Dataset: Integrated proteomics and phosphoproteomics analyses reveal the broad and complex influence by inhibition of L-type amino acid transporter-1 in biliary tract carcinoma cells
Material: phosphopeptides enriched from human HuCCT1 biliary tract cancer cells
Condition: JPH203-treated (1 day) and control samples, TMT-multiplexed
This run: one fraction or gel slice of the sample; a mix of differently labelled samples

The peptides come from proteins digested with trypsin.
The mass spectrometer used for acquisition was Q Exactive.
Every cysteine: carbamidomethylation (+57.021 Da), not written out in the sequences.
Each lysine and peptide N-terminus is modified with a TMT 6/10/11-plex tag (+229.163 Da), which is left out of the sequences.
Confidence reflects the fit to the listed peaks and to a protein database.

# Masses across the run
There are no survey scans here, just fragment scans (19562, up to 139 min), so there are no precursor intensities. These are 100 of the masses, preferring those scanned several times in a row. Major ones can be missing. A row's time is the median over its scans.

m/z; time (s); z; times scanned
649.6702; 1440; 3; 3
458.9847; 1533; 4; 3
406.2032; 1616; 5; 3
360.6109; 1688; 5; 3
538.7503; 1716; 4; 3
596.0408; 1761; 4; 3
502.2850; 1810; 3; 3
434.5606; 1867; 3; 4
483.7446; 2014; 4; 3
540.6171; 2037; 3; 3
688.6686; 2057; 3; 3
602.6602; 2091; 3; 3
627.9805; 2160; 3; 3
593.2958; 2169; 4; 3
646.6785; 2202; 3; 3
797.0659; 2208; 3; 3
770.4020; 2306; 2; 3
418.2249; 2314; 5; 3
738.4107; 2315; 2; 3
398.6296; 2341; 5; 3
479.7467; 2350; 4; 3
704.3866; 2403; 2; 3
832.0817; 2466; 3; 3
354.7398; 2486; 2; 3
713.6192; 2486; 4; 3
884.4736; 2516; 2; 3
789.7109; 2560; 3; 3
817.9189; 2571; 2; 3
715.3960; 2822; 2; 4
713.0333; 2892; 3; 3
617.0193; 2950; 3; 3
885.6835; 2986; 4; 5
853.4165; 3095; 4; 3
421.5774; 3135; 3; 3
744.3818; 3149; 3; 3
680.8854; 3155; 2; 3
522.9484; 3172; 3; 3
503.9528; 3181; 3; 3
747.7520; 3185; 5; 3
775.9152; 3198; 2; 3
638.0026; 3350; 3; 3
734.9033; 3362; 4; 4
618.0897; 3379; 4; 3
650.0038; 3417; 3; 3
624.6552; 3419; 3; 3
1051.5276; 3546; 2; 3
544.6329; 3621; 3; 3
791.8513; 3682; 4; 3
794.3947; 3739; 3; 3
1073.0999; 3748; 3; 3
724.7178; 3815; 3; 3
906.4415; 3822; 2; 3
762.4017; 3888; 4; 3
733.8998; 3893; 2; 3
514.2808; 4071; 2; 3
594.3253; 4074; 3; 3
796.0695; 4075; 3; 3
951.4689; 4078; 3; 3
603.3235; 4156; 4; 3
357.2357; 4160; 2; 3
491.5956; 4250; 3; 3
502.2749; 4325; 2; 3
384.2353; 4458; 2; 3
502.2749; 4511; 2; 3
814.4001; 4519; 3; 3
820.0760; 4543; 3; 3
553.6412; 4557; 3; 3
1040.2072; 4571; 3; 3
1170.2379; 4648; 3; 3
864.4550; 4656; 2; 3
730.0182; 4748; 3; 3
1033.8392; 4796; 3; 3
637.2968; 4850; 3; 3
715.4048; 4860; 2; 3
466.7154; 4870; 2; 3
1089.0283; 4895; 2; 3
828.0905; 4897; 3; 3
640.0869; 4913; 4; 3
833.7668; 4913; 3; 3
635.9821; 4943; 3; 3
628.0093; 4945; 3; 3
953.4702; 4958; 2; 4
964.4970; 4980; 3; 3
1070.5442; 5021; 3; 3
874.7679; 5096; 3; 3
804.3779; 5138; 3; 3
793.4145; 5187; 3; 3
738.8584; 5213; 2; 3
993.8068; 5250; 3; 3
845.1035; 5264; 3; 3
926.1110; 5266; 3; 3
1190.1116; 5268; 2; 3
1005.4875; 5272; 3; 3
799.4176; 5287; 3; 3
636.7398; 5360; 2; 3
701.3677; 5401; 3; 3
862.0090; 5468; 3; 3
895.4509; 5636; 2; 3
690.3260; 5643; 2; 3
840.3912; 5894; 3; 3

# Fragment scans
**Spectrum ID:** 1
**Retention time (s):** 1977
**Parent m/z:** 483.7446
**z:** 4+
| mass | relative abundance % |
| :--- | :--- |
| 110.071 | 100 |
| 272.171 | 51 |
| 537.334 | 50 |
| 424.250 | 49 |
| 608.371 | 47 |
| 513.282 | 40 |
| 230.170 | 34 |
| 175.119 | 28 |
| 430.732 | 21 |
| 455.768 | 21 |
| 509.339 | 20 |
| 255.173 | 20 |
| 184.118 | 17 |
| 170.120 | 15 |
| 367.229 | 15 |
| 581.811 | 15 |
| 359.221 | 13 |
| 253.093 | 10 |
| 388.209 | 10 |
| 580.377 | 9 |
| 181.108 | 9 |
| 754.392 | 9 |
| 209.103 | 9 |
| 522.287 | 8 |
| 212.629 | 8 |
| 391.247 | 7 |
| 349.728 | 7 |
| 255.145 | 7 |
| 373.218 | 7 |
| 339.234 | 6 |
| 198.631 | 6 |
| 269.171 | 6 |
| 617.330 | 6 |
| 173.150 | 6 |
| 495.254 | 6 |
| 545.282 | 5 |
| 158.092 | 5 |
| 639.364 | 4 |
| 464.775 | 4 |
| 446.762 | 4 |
Best candidate: HGLAHDEM(ox)KS(ph)PR
Posterior probability: 99%
Source protein: Thyroid hormone receptor-associated protein 3 (THRAP3, Q9Y2W1)
Annotation:
immonium H: 110.071
y1-NH3: 158.092
y1: 175.119
AH-CO internal: 181.108
b1++: 184.118
AH internal: 209.103
b2++: 212.629
cleaved tag: 230.170
HD internal: 253.093
y2-NH3: 255.145
b3++: 269.171
y2: 272.171
a1: 339.234
y4-H3PO4++: 349.728
b1: 367.229
b5++: 373.218
b2: 424.250
b6++: 430.732
b7++: 495.254
a3: 509.339
b3: 537.334
y7-H3PO4++: 545.282
a4: 580.377
b4: 608.371

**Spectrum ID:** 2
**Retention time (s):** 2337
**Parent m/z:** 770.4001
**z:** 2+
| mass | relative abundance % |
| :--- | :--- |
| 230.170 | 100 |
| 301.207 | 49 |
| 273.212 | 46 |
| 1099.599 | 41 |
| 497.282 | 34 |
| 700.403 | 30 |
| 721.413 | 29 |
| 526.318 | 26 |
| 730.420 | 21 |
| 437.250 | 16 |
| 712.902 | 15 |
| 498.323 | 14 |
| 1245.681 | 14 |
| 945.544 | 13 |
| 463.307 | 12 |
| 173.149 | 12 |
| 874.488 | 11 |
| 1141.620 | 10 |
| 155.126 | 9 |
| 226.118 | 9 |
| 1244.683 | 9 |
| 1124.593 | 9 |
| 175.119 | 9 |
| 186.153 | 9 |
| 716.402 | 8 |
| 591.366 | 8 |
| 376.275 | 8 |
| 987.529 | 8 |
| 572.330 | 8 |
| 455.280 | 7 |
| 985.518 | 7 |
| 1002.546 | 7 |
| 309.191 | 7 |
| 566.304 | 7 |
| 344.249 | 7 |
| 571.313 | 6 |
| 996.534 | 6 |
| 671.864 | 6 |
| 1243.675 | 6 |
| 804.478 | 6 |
Best candidate: APGAPPRS(ph)PPQR
Posterior probability: 99%
Source protein: Isoform 3 of Na(+)/H(+) exchange regulatory cofactor NHE-RF2 (NHERF2, Q15599-3)
Annotation:
y1: 175.119
PGA internal: 226.118
cleaved tag: 230.170
a1: 273.212
b1: 301.207
b3: 455.280
y4: 497.282
a4: 498.323
b4: 526.318
y5-H3PO4: 566.304
y11-H3PO4++: 571.313
precursor-H3PO4++: 721.413
b8-H3PO4: 945.544
y11-H3PO4: 1141.620

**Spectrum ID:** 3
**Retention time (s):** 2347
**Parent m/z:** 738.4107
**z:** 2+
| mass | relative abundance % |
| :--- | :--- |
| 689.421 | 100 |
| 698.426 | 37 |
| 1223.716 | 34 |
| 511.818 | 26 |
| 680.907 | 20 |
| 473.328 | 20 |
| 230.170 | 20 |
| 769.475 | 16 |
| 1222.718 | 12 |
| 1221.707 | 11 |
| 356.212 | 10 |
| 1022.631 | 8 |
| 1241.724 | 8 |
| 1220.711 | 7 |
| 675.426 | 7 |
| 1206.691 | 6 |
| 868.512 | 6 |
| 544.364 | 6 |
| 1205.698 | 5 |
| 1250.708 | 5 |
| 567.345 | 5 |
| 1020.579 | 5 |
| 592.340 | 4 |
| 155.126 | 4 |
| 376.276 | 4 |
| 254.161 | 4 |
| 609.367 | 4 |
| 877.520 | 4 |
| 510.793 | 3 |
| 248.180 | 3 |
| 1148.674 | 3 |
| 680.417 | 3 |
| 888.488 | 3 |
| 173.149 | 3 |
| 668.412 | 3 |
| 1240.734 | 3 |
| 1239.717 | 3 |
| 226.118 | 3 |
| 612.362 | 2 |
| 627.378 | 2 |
Best candidate: GS(ph)PRPQAPK
Posterior probability: 99%
Source protein: Nucleolar and coiled-body phosphoprotein 1 (NOLC1, Q14978)
Annotation:
PQ internal: 226.118
cleaved tag: 230.170
PR internal: 254.161
b2-H3PO4: 356.212
y1: 376.276
y2: 473.328
y7++: 511.818
y3: 544.364
b4-H3PO4: 609.367
precursor-H3PO4++: 689.421
y5: 769.475
y7: 1022.631

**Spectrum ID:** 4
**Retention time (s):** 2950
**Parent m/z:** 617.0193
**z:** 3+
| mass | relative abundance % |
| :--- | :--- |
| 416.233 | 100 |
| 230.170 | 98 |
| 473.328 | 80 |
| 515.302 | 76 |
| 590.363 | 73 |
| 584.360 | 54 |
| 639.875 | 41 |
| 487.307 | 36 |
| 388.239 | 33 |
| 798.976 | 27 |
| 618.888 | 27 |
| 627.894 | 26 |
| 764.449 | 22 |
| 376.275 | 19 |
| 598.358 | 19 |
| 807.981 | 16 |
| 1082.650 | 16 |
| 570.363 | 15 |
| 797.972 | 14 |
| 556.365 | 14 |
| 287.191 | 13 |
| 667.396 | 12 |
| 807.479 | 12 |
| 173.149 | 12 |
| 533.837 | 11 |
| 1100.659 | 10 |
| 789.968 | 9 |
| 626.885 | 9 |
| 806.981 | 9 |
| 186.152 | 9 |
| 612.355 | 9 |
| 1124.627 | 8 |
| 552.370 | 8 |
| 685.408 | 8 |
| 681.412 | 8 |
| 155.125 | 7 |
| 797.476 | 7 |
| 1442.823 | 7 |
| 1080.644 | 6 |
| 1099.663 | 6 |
Best candidate: GEVPPKET(ph)PK
Posterior probability: 99%
Source protein: MARCKS-related protein (MARCKSL1, P49006)
Annotation:
cleaved tag: 230.170
b1: 287.191
y1: 376.275
a2: 388.239
b2: 416.233
y2: 473.328
a3: 487.307
b3: 515.302
b6++: 533.837
PPK internal: 552.370
y3-H3PO4: 556.365
y6-H3PO4++: 570.363
precursor-H3PO4+++: 584.360
b7++: 598.358
b4: 612.355
y7-H3PO4++: 618.888
b8-H3PO4++: 639.875
PPKE internal: 681.412
y4-H3PO4: 685.408

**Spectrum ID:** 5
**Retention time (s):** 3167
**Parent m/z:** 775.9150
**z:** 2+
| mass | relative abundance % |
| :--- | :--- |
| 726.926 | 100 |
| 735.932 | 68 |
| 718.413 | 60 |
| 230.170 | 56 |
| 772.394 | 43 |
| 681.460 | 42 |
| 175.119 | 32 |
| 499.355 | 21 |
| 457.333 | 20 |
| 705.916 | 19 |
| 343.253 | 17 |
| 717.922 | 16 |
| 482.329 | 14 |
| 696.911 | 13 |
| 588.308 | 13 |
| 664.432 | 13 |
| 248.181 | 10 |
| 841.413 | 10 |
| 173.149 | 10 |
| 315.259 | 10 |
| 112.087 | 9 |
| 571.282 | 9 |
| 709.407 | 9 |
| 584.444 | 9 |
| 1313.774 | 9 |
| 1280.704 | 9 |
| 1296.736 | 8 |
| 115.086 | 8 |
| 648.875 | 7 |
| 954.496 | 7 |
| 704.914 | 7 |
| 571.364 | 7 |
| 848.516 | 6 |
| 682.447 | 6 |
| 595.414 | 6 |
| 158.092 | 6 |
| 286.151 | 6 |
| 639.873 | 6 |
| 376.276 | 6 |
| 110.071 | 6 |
Best candidate: LRLS(ph)PSPTSQR
Posterior probability: 98%
Source protein: Prelamin-A/C (LMNA, P02545)
Annotation:
immonium R-NH3: 112.087
y1-NH3: 158.092
y1: 175.119
cleaved tag: 230.170
y2-NH3: 286.151
a1: 315.259
b1: 343.253
b2-NH3: 482.329
b2: 499.355
y5-NH3: 571.282
a3: 584.444
y5: 588.308
b3-NH3: 595.414
b10-H3PO4++: 639.873
b4-H3PO4: 681.460
precursor-H3PO4++: 726.926
y7: 772.394
y8-H3PO4: 841.413
y9-H3PO4: 954.496

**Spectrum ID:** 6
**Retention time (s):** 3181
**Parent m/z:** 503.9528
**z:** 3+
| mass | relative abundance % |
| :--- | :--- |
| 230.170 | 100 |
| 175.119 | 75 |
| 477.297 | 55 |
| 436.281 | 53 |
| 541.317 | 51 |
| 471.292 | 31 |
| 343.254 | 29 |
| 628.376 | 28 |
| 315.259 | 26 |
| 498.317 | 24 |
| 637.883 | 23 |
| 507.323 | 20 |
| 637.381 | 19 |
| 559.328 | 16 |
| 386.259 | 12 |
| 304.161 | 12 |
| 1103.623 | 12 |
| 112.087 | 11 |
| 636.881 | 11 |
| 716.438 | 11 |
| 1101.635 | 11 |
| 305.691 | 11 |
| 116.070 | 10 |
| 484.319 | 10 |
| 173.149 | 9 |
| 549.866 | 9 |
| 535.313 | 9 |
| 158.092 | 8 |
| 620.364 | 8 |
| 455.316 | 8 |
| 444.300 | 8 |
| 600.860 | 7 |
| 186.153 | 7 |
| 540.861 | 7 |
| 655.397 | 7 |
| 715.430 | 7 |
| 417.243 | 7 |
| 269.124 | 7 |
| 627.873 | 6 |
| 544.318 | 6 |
Best candidate: IES(ph)PKLER
Posterior probability: 99%
Source protein: Heat shock protein 105 kDa (HSPH1, Q92598)
Annotation:
immonium R-NH3: 112.087
y1-NH3: 158.092
y1: 175.119
cleaved tag: 230.170
y2: 304.161
a1: 315.259
b1: 343.254
y3: 417.243
y5++: 436.281
a2: 444.300
PK internal: 455.316
precursor-H3PO4+++: 471.292
b5-H3PO4++: 498.317
y7-H3PO4++: 535.313
b3-H3PO4: 541.317

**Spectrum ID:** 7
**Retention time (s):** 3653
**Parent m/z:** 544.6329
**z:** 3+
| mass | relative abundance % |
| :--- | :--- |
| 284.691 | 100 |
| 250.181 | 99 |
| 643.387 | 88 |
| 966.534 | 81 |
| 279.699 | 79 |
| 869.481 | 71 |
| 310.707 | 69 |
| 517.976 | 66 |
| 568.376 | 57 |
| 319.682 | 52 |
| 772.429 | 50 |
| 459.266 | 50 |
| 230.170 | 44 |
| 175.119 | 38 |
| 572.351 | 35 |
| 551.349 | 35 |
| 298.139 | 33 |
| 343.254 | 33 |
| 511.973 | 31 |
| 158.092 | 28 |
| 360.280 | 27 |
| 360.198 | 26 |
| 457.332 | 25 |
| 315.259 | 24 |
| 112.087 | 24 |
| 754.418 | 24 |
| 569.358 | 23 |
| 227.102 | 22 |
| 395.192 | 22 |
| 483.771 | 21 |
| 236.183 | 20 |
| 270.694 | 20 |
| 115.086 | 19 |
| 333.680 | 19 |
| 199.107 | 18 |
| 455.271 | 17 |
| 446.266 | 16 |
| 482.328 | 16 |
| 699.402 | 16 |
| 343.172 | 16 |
Best candidate: LRS(ph)PPEALVQGR
Posterior probability: 99%
Source protein: LIM domain and actin-binding protein 1 (LIMA1, Q9UHB6)
Annotation:
immonium R-NH3: 112.087
y1-NH3: 158.092
y1: 175.119
PE-CO internal: 199.107
PE internal: 227.102
cleaved tag: 230.170
b2++: 250.181
b3-H3PO4++: 284.691
PEA internal: 298.139
a1: 315.259
b3++: 333.680
y3-NH3: 343.172
b1: 343.254
y3: 360.198
PPEA internal: 395.192
b6-H3PO4++: 446.266
y4: 459.266
b2-NH3: 482.328
y9++: 483.771
precursor-H3PO4+++: 511.973
b3-H3PO4: 568.376
y5: 572.351
y6: 643.387
y7-H2O: 754.418
y7: 772.429
y8: 869.481
y9: 966.534

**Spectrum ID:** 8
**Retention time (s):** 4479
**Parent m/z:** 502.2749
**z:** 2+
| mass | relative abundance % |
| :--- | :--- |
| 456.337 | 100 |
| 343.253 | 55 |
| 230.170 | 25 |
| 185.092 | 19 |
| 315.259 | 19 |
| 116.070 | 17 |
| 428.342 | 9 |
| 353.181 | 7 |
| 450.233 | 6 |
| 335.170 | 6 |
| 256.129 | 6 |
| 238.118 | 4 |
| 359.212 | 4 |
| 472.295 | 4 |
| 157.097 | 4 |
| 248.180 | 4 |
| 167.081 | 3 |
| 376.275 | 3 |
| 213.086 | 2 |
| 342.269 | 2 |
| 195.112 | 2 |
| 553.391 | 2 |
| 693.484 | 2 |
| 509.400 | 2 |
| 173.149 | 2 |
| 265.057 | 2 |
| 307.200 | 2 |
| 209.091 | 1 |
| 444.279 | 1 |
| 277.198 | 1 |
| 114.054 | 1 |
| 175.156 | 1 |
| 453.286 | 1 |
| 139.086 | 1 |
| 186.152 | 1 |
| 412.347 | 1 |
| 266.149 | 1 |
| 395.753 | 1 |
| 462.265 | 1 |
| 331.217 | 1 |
Best candidate: LLPPAS(ph)P
Posterior probability: 75%
Other candidates: LIPPAS(ph)P - 10%; ILPPAS(ph)P - 10%
Mass alone cannot separate the I and L versions.
Source protein: Telomere length regulation protein TEL2 homolog (TELO2, Q9Y4R8) (or a close relative)
Annotation, taking the likeliest candidate:
y1: 116.070
y2-H3PO4: 185.092
PP internal: 195.112
cleaved tag: 230.170
y3-H3PO4: 256.129
y2-H2O: 265.057
PPA internal: 266.149
a1: 315.259
b1: 343.253
y4-H3PO4: 353.181
a2: 428.342
y5-H3PO4: 450.233
precursor-H3PO4++: 453.286
b2: 456.337
b3: 553.391

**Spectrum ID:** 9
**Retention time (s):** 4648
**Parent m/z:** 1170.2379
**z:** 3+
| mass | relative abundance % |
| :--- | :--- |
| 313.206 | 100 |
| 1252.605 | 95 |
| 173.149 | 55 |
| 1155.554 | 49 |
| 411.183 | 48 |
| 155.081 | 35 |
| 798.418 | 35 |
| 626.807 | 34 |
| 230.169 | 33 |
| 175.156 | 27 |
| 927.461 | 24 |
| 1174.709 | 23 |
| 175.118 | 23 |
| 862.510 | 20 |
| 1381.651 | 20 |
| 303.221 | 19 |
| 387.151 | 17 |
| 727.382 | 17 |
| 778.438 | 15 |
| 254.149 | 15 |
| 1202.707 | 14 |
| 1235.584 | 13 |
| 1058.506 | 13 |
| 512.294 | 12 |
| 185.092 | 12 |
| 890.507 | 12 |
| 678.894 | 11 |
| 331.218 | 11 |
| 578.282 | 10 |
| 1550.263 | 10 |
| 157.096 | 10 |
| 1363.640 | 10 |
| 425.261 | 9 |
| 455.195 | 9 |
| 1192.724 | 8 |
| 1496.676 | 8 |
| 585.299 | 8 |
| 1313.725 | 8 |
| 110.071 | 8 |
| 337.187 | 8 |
Best candidate: T(ph)PPRDLPTIPGVTSPSSDEPPMEASQSHLR
Posterior probability: 99%
Source protein: Eukaryotic translation initiation factor 4E-binding protein 1 (EIF4EBP1, Q13541)
Annotation:
immonium H: 110.071
PG internal: 155.081
GV internal: 157.096
y1: 175.118
SP internal: 185.092
cleaved tag: 230.169
PGV internal: 254.149
PSSD internal: 387.151
b1: 411.183
y3: 425.261
EPPM internal: 455.195
y4: 512.294
y10++: 578.282
b8-H2O++: 585.299
y11++: 626.807
b11-H3PO4++: 678.894
y6: 727.382
b5-H3PO4: 778.438
y7: 798.418
y8: 927.461
y9: 1058.506
y10: 1155.554
b9-H3PO4: 1202.707
y11-NH3: 1235.584
y11: 1252.605
y12-H2O: 1363.640
y12: 1381.651
y13: 1496.676

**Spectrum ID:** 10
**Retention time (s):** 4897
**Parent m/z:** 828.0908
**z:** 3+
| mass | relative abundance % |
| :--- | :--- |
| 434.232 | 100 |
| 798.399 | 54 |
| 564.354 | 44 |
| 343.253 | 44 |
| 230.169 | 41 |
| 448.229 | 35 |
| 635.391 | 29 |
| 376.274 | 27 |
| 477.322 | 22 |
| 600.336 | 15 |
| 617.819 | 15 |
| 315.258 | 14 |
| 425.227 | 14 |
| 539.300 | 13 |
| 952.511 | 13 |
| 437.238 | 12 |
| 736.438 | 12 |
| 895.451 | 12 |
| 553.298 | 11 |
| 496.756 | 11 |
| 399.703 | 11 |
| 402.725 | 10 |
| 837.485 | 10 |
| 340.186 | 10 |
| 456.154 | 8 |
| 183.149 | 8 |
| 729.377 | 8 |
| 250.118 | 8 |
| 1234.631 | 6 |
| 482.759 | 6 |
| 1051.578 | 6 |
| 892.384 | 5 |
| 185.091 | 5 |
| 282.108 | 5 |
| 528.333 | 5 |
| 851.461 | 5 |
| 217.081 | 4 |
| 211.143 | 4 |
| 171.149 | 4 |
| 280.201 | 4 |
Best candidate: IPCES(ph)PPLEVVDTTASTK
Posterior probability: 99%
Source protein: Proliferation marker protein Ki-67 (MKI67, P46013)
Annotation:
PL-CO internal: 183.149
PL internal: 211.143
DT internal: 217.081
cleaved tag: 230.169
a1: 315.258
PLE internal: 340.186
b1: 343.253
y1: 376.274
PPLE internal: 437.238
y2: 477.322
y3: 564.354
b3: 600.336
y4: 635.391
b4: 729.377
y5: 736.438
b5-H3PO4: 798.399
y6: 837.485
b6-H3PO4: 895.451
y7: 952.511
y8: 1051.578
b9-H3PO4: 1234.631

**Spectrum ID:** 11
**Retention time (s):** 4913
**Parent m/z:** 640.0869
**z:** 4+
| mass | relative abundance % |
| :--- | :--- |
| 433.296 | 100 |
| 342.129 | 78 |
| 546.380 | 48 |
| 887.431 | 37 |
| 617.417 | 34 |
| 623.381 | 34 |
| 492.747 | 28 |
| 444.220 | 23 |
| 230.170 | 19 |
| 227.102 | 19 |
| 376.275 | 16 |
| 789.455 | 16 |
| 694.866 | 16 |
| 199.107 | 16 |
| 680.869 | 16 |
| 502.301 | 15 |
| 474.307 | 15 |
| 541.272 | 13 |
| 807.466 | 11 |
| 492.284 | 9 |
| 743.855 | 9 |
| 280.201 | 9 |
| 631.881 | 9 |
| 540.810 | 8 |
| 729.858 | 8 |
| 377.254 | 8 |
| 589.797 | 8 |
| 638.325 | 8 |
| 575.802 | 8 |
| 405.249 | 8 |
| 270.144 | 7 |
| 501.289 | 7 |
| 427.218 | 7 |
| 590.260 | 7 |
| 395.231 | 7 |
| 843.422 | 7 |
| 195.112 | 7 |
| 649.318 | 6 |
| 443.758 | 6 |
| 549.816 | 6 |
Best candidate: GPRT(ph)PS(ph)PPPPIPEDIALGK
Posterior probability: 99%
Source protein: Zinc finger CCCH domain-containing protein 13 (ZC3H13, Q5T200)
Annotation:
PP internal: 195.112
PE-CO internal: 199.107
PE internal: 227.102
cleaved tag: 230.170
PED internal: 342.129
y1: 376.275
PPPI internal: 405.249
y2: 433.296
b6-H3PO4++: 444.220
b7-H3PO4++: 492.747
PPPPI internal: 502.301
b8-H3PO4++: 541.272
y3: 546.380
b9-H3PO4++: 589.797
b8++: 590.260
y4: 617.417
b4-H3PO4: 623.381
b10-H3PO4++: 638.325
PPIPED internal: 649.318
b11-H3PO4++: 694.866
b11++: 743.855
b6-H3PO4: 887.431

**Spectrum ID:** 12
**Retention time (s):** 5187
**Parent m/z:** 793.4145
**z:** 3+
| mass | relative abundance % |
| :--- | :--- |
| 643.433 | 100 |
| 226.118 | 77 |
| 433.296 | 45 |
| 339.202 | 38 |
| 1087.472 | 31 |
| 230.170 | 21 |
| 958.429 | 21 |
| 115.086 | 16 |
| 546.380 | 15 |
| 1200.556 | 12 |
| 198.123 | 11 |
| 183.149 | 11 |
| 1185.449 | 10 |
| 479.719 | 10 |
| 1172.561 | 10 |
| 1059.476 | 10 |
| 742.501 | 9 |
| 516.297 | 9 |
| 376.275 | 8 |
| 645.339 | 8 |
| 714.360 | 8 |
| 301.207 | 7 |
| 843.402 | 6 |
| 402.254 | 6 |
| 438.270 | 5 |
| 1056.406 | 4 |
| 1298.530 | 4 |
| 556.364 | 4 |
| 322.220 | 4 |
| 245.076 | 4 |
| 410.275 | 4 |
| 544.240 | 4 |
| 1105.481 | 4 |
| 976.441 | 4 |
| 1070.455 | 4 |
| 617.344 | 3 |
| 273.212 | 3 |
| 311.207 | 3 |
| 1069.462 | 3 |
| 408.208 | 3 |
Best candidate: ATNES(ph)EDEIPQLVPIGK
Posterior probability: 99%
Source protein: Ribosomal L1 domain-containing protein 1 (RSL1D1, O76021)
Annotation:
PQ-CO internal: 198.123
PQ internal: 226.118
cleaved tag: 230.170
ED internal: 245.076
a1: 273.212
b1: 301.207
y4++: 322.220
IPQ internal: 339.202
y1: 376.275
b2: 402.254
y2: 433.296
PQLV internal: 438.270
b3: 516.297
y3: 546.380
a4: 617.344
y4: 643.433
b4: 645.339
b5-H3PO4: 714.360
y5: 742.501
b6-H3PO4: 843.402
b7-H3PO4: 958.429
b7: 1056.406
b8-H3PO4: 1087.472
b8: 1185.449
b9-H3PO4: 1200.556
b9: 1298.530

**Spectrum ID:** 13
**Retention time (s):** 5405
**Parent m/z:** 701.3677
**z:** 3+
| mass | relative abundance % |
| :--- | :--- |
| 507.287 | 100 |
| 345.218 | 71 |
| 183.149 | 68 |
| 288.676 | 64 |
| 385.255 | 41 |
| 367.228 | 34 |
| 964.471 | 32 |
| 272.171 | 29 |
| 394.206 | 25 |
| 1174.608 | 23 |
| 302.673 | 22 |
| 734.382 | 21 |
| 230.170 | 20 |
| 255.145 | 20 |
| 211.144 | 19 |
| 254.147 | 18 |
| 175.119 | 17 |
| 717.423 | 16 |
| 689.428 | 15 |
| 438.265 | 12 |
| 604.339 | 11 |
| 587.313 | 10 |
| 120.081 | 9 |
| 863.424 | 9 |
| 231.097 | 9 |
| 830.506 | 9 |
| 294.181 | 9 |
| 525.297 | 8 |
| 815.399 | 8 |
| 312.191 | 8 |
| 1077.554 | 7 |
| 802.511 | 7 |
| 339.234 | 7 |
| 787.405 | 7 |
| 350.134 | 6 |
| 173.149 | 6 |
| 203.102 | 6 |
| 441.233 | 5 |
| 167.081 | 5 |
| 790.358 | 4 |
Best candidate: HAS(ph)PILPITEFSDIPR
Posterior probability: 99%
Source protein: Lamina-associated polypeptide 2, isoforms beta/gamma (TMPO, P42167)
Annotation:
immonium F: 120.081
y1: 175.119
PI-CO internal: 183.149
TE-CO internal: 203.102
PI internal: 211.144
cleaved tag: 230.170
TE internal: 231.097
b3-H3PO4++: 254.147
y2-NH3: 255.145
y2: 272.171
PIT-H2O internal: 294.181
b4-H3PO4++: 302.673
PIT internal: 312.191
a1: 339.234
FSD internal: 350.134
b1: 367.228
y3: 385.255
b2: 438.265
PITE internal: 441.233
b3-H3PO4: 507.287
y5: 587.313
b4-H3PO4: 604.339
b5-H3PO4: 717.423
y6: 734.382
a5: 787.405
b5: 815.399
b6-H3PO4: 830.506
y7: 863.424
y8: 964.471
y9: 1077.554
y10: 1174.608

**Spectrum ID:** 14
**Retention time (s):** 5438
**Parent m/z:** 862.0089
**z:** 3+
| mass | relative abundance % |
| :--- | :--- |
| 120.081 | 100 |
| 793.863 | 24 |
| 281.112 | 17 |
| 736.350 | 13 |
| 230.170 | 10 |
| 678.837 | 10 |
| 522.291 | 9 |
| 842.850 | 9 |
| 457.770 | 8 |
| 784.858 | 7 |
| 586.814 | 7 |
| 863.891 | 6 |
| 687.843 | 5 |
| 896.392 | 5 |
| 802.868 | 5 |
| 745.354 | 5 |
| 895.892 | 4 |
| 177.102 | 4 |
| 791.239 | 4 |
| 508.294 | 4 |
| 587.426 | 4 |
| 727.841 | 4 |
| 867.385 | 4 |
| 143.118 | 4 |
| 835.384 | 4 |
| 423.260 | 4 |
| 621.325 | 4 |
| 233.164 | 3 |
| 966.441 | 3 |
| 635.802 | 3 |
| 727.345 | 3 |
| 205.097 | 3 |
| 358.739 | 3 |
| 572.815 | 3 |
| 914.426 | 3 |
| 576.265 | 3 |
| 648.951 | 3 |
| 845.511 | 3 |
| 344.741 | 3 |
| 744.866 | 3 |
Best candidate: KEES(ph)EES(ph)DDDM(ox)GFGLFD
Posterior probability: 99%
Source protein: Large ribosomal subunit protein P2 (RPLP2, P05387) (or a close relative)
Annotation:
immonium F: 120.081
GF-CO internal: 177.102
GF internal: 205.097
cleaved tag: 230.170
y2: 281.112
b2++: 358.739
b3++: 423.260
b4-H3PO4++: 457.770
b5-H3PO4++: 522.291
b6-H3PO4++: 586.814
b1: 587.426
b6++: 635.802
b10-H3PO4++: 842.850
b3: 845.511

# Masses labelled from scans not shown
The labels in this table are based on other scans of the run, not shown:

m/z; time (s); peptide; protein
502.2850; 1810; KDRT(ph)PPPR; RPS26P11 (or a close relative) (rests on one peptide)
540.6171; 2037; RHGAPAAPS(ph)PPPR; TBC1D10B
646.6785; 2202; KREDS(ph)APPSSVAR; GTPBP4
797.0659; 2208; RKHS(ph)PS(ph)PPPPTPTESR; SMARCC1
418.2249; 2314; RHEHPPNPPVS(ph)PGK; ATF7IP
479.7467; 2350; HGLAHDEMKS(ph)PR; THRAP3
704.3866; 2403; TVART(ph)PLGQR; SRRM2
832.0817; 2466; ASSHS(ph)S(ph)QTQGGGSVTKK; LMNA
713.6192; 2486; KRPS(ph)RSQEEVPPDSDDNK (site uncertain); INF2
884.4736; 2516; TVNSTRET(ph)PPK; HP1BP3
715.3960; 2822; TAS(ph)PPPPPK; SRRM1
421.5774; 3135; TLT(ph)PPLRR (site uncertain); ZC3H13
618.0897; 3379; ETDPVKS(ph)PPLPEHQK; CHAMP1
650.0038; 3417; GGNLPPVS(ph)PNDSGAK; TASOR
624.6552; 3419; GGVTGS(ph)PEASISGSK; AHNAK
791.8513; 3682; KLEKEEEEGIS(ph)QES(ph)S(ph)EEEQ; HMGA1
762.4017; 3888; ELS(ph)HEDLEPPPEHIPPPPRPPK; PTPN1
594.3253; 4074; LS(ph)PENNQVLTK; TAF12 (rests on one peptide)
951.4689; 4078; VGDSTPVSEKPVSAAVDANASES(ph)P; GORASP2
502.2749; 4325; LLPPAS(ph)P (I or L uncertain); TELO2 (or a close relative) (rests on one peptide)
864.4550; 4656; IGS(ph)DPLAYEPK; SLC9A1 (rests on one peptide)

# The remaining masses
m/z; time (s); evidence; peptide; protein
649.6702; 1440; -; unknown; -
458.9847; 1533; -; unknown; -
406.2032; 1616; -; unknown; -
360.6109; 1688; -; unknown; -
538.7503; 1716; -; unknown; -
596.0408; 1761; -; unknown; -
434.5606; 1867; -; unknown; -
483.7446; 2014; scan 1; HGLAHDEM(ox)KS(ph)PR; THRAP3
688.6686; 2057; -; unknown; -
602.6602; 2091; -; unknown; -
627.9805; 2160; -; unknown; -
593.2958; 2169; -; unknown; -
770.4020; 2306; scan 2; APGAPPRS(ph)PPQR; NHERF2
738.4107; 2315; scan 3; GS(ph)PRPQAPK; NOLC1
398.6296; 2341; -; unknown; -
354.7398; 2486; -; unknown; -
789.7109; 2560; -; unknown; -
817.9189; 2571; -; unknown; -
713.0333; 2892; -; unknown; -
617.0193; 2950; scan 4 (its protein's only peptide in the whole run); GEVPPKET(ph)PK; MARCKSL1 (rests on one peptide)
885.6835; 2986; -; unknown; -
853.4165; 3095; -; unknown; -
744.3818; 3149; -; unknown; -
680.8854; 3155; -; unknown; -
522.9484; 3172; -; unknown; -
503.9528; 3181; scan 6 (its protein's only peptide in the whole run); IES(ph)PKLER; HSPH1 (rests on one peptide)
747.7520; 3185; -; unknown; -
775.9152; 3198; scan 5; LRLS(ph)PSPTSQR; LMNA
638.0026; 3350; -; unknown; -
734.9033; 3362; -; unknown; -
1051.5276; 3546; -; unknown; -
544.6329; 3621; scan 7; LRS(ph)PPEALVQGR; LIMA1
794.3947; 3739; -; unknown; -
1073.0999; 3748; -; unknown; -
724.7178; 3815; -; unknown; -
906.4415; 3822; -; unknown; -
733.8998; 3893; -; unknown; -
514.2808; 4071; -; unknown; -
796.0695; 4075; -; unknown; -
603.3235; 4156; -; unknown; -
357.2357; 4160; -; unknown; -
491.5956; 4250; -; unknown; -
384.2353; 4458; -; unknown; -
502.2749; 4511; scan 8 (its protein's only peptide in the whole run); LLPPAS(ph)P (I or L uncertain); TELO2 (or a close relative) (rests on one peptide)
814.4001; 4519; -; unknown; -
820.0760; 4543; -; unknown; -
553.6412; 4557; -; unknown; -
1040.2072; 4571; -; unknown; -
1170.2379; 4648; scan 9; T(ph)PPRDLPTIPGVTSPSSDEPPMEASQSHLR; EIF4EBP1
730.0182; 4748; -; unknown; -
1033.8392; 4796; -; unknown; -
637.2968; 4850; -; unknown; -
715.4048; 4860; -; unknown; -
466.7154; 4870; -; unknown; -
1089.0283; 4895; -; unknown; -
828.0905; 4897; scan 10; IPCES(ph)PPLEVVDTTASTK; MKI67
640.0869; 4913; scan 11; GPRT(ph)PS(ph)PPPPIPEDIALGK; ZC3H13
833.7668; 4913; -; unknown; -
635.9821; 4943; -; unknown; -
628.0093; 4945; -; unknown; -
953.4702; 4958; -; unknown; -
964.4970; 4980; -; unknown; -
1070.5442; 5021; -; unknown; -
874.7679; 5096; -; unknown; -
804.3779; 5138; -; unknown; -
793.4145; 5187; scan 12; ATNES(ph)EDEIPQLVPIGK; RSL1D1
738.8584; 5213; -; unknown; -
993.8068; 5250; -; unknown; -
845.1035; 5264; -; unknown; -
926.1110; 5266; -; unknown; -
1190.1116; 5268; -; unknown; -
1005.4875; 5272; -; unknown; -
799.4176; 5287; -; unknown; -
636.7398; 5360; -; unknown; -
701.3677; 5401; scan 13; HAS(ph)PILPITEFSDIPR; TMPO
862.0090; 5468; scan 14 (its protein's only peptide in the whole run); KEES(ph)EES(ph)DDDM(ox)GFGLFD; RPLP2 (or a close relative) (rests on one peptide)
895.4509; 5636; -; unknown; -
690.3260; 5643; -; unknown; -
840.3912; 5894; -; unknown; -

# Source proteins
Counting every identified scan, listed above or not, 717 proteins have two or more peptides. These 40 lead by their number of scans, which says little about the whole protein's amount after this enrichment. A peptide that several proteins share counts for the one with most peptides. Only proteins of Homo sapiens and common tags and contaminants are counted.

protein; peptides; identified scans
Serine/arginine repetitive matrix protein 2 (SRRM2, Q9UQ35); 66; 165
Serine/arginine repetitive matrix protein 1 (SRRM1, Q8IYB3); 34; 146
Proliferation marker protein Ki-67 (MKI67, P46013); 34; 72
Thyroid hormone receptor-associated protein 3 (THRAP3, Q9Y2W1); 14; 72
Neuroblast differentiation-associated protein AHNAK (AHNAK, Q09666); 26; 69
Bcl-2-associated transcription factor 1 (BCLAF1, Q9NYF8); 20; 67
Treacle protein (TCOF1, Q13428); 17; 56
Jupiter microtubule associated homolog 1 (JPT1, Q9UK76); 2; 52
Histone H1.5 (H1-5, P16401); 5; 48
Plectin (PLEC, Q15149); 12; 47
Prelamin-A/C (LMNA, P02545); 15; 46
Zinc finger protein 185 (ZNF185, O15231); 12; 40
Microtubule-associated protein 4 (MAP4, P27816); 8; 40
TP53-binding protein 1 (TP53BP1, Q12888); 15; 38
Ataxin-2-like protein (ATXN2L, Q8WWM7); 5; 36
Nucleolar and coiled-body phosphoprotein 1 (NOLC1, Q14978); 8; 33
RNA-binding protein 14 (RBM14, Q96PK6); 5; 29
Palmitoyltransferase ZDHHC5 (ZDHHC5, Q9C0B5); 11; 28
Nuclear ubiquitous casein and cyclin-dependent kinase substrate 1 (NUCKS1, Q9H1E3); 8; 28
Zinc finger CCCH domain-containing protein 13 (ZC3H13, Q5T200); 12; 27
Ribosomal L1 domain-containing protein 1 (RSL1D1, O76021); 9; 27
Microtubule-associated protein 1B (MAP1B, P46821); 8; 27
Spectrin beta chain, non-erythrocytic 1 (SPTBN1, Q01082); 4; 27
Cyclin-dependent kinase 12 (CDK12, Q9NYV4); 9; 26
Keratin, type II cytoskeletal 8 (KRT8, P05787); 8; 26
Serine/arginine-rich splicing factor 6 (SRSF6, Q13247); 5; 26
La-related protein 4 (LARP4, Q71RC2); 4; 26
Splicing factor, arginine/serine-rich 19 (SCAF1, Q9H7N4); 8; 25
Splicing factor 1 (SF1, Q15637); 2; 25
LIM domain only protein 7 (LMO7, Q8WWI1); 11; 23
Myosin phosphatase Rho-interacting protein (MPRIP, Q6WCQ1); 9; 23
Activating transcription factor 7-interacting protein 1 (ATF7IP, Q6VMQ6); 7; 23
PDZ and LIM domain protein 2 (PDLIM2, Q96JY6); 5; 23
Isoform 4 of Plectin (PLEC, Q15149-4); 2; 23
182 kDa tankyrase-1-binding protein (TNKS1BP1, Q9C0C2); 14; 22
Nipped-B-like protein (NIPBL, Q6KC79); 6; 22
Nucleophosmin (NPM1, P06748); 10; 21
Reticulon-4 (RTN4, Q9NQC3); 7; 21
Transformer-2 protein homolog alpha (TRA2A, Q13595); 6; 21
High mobility group protein HMG-I/HMG-Y (HMGA1, P17096); 5; 21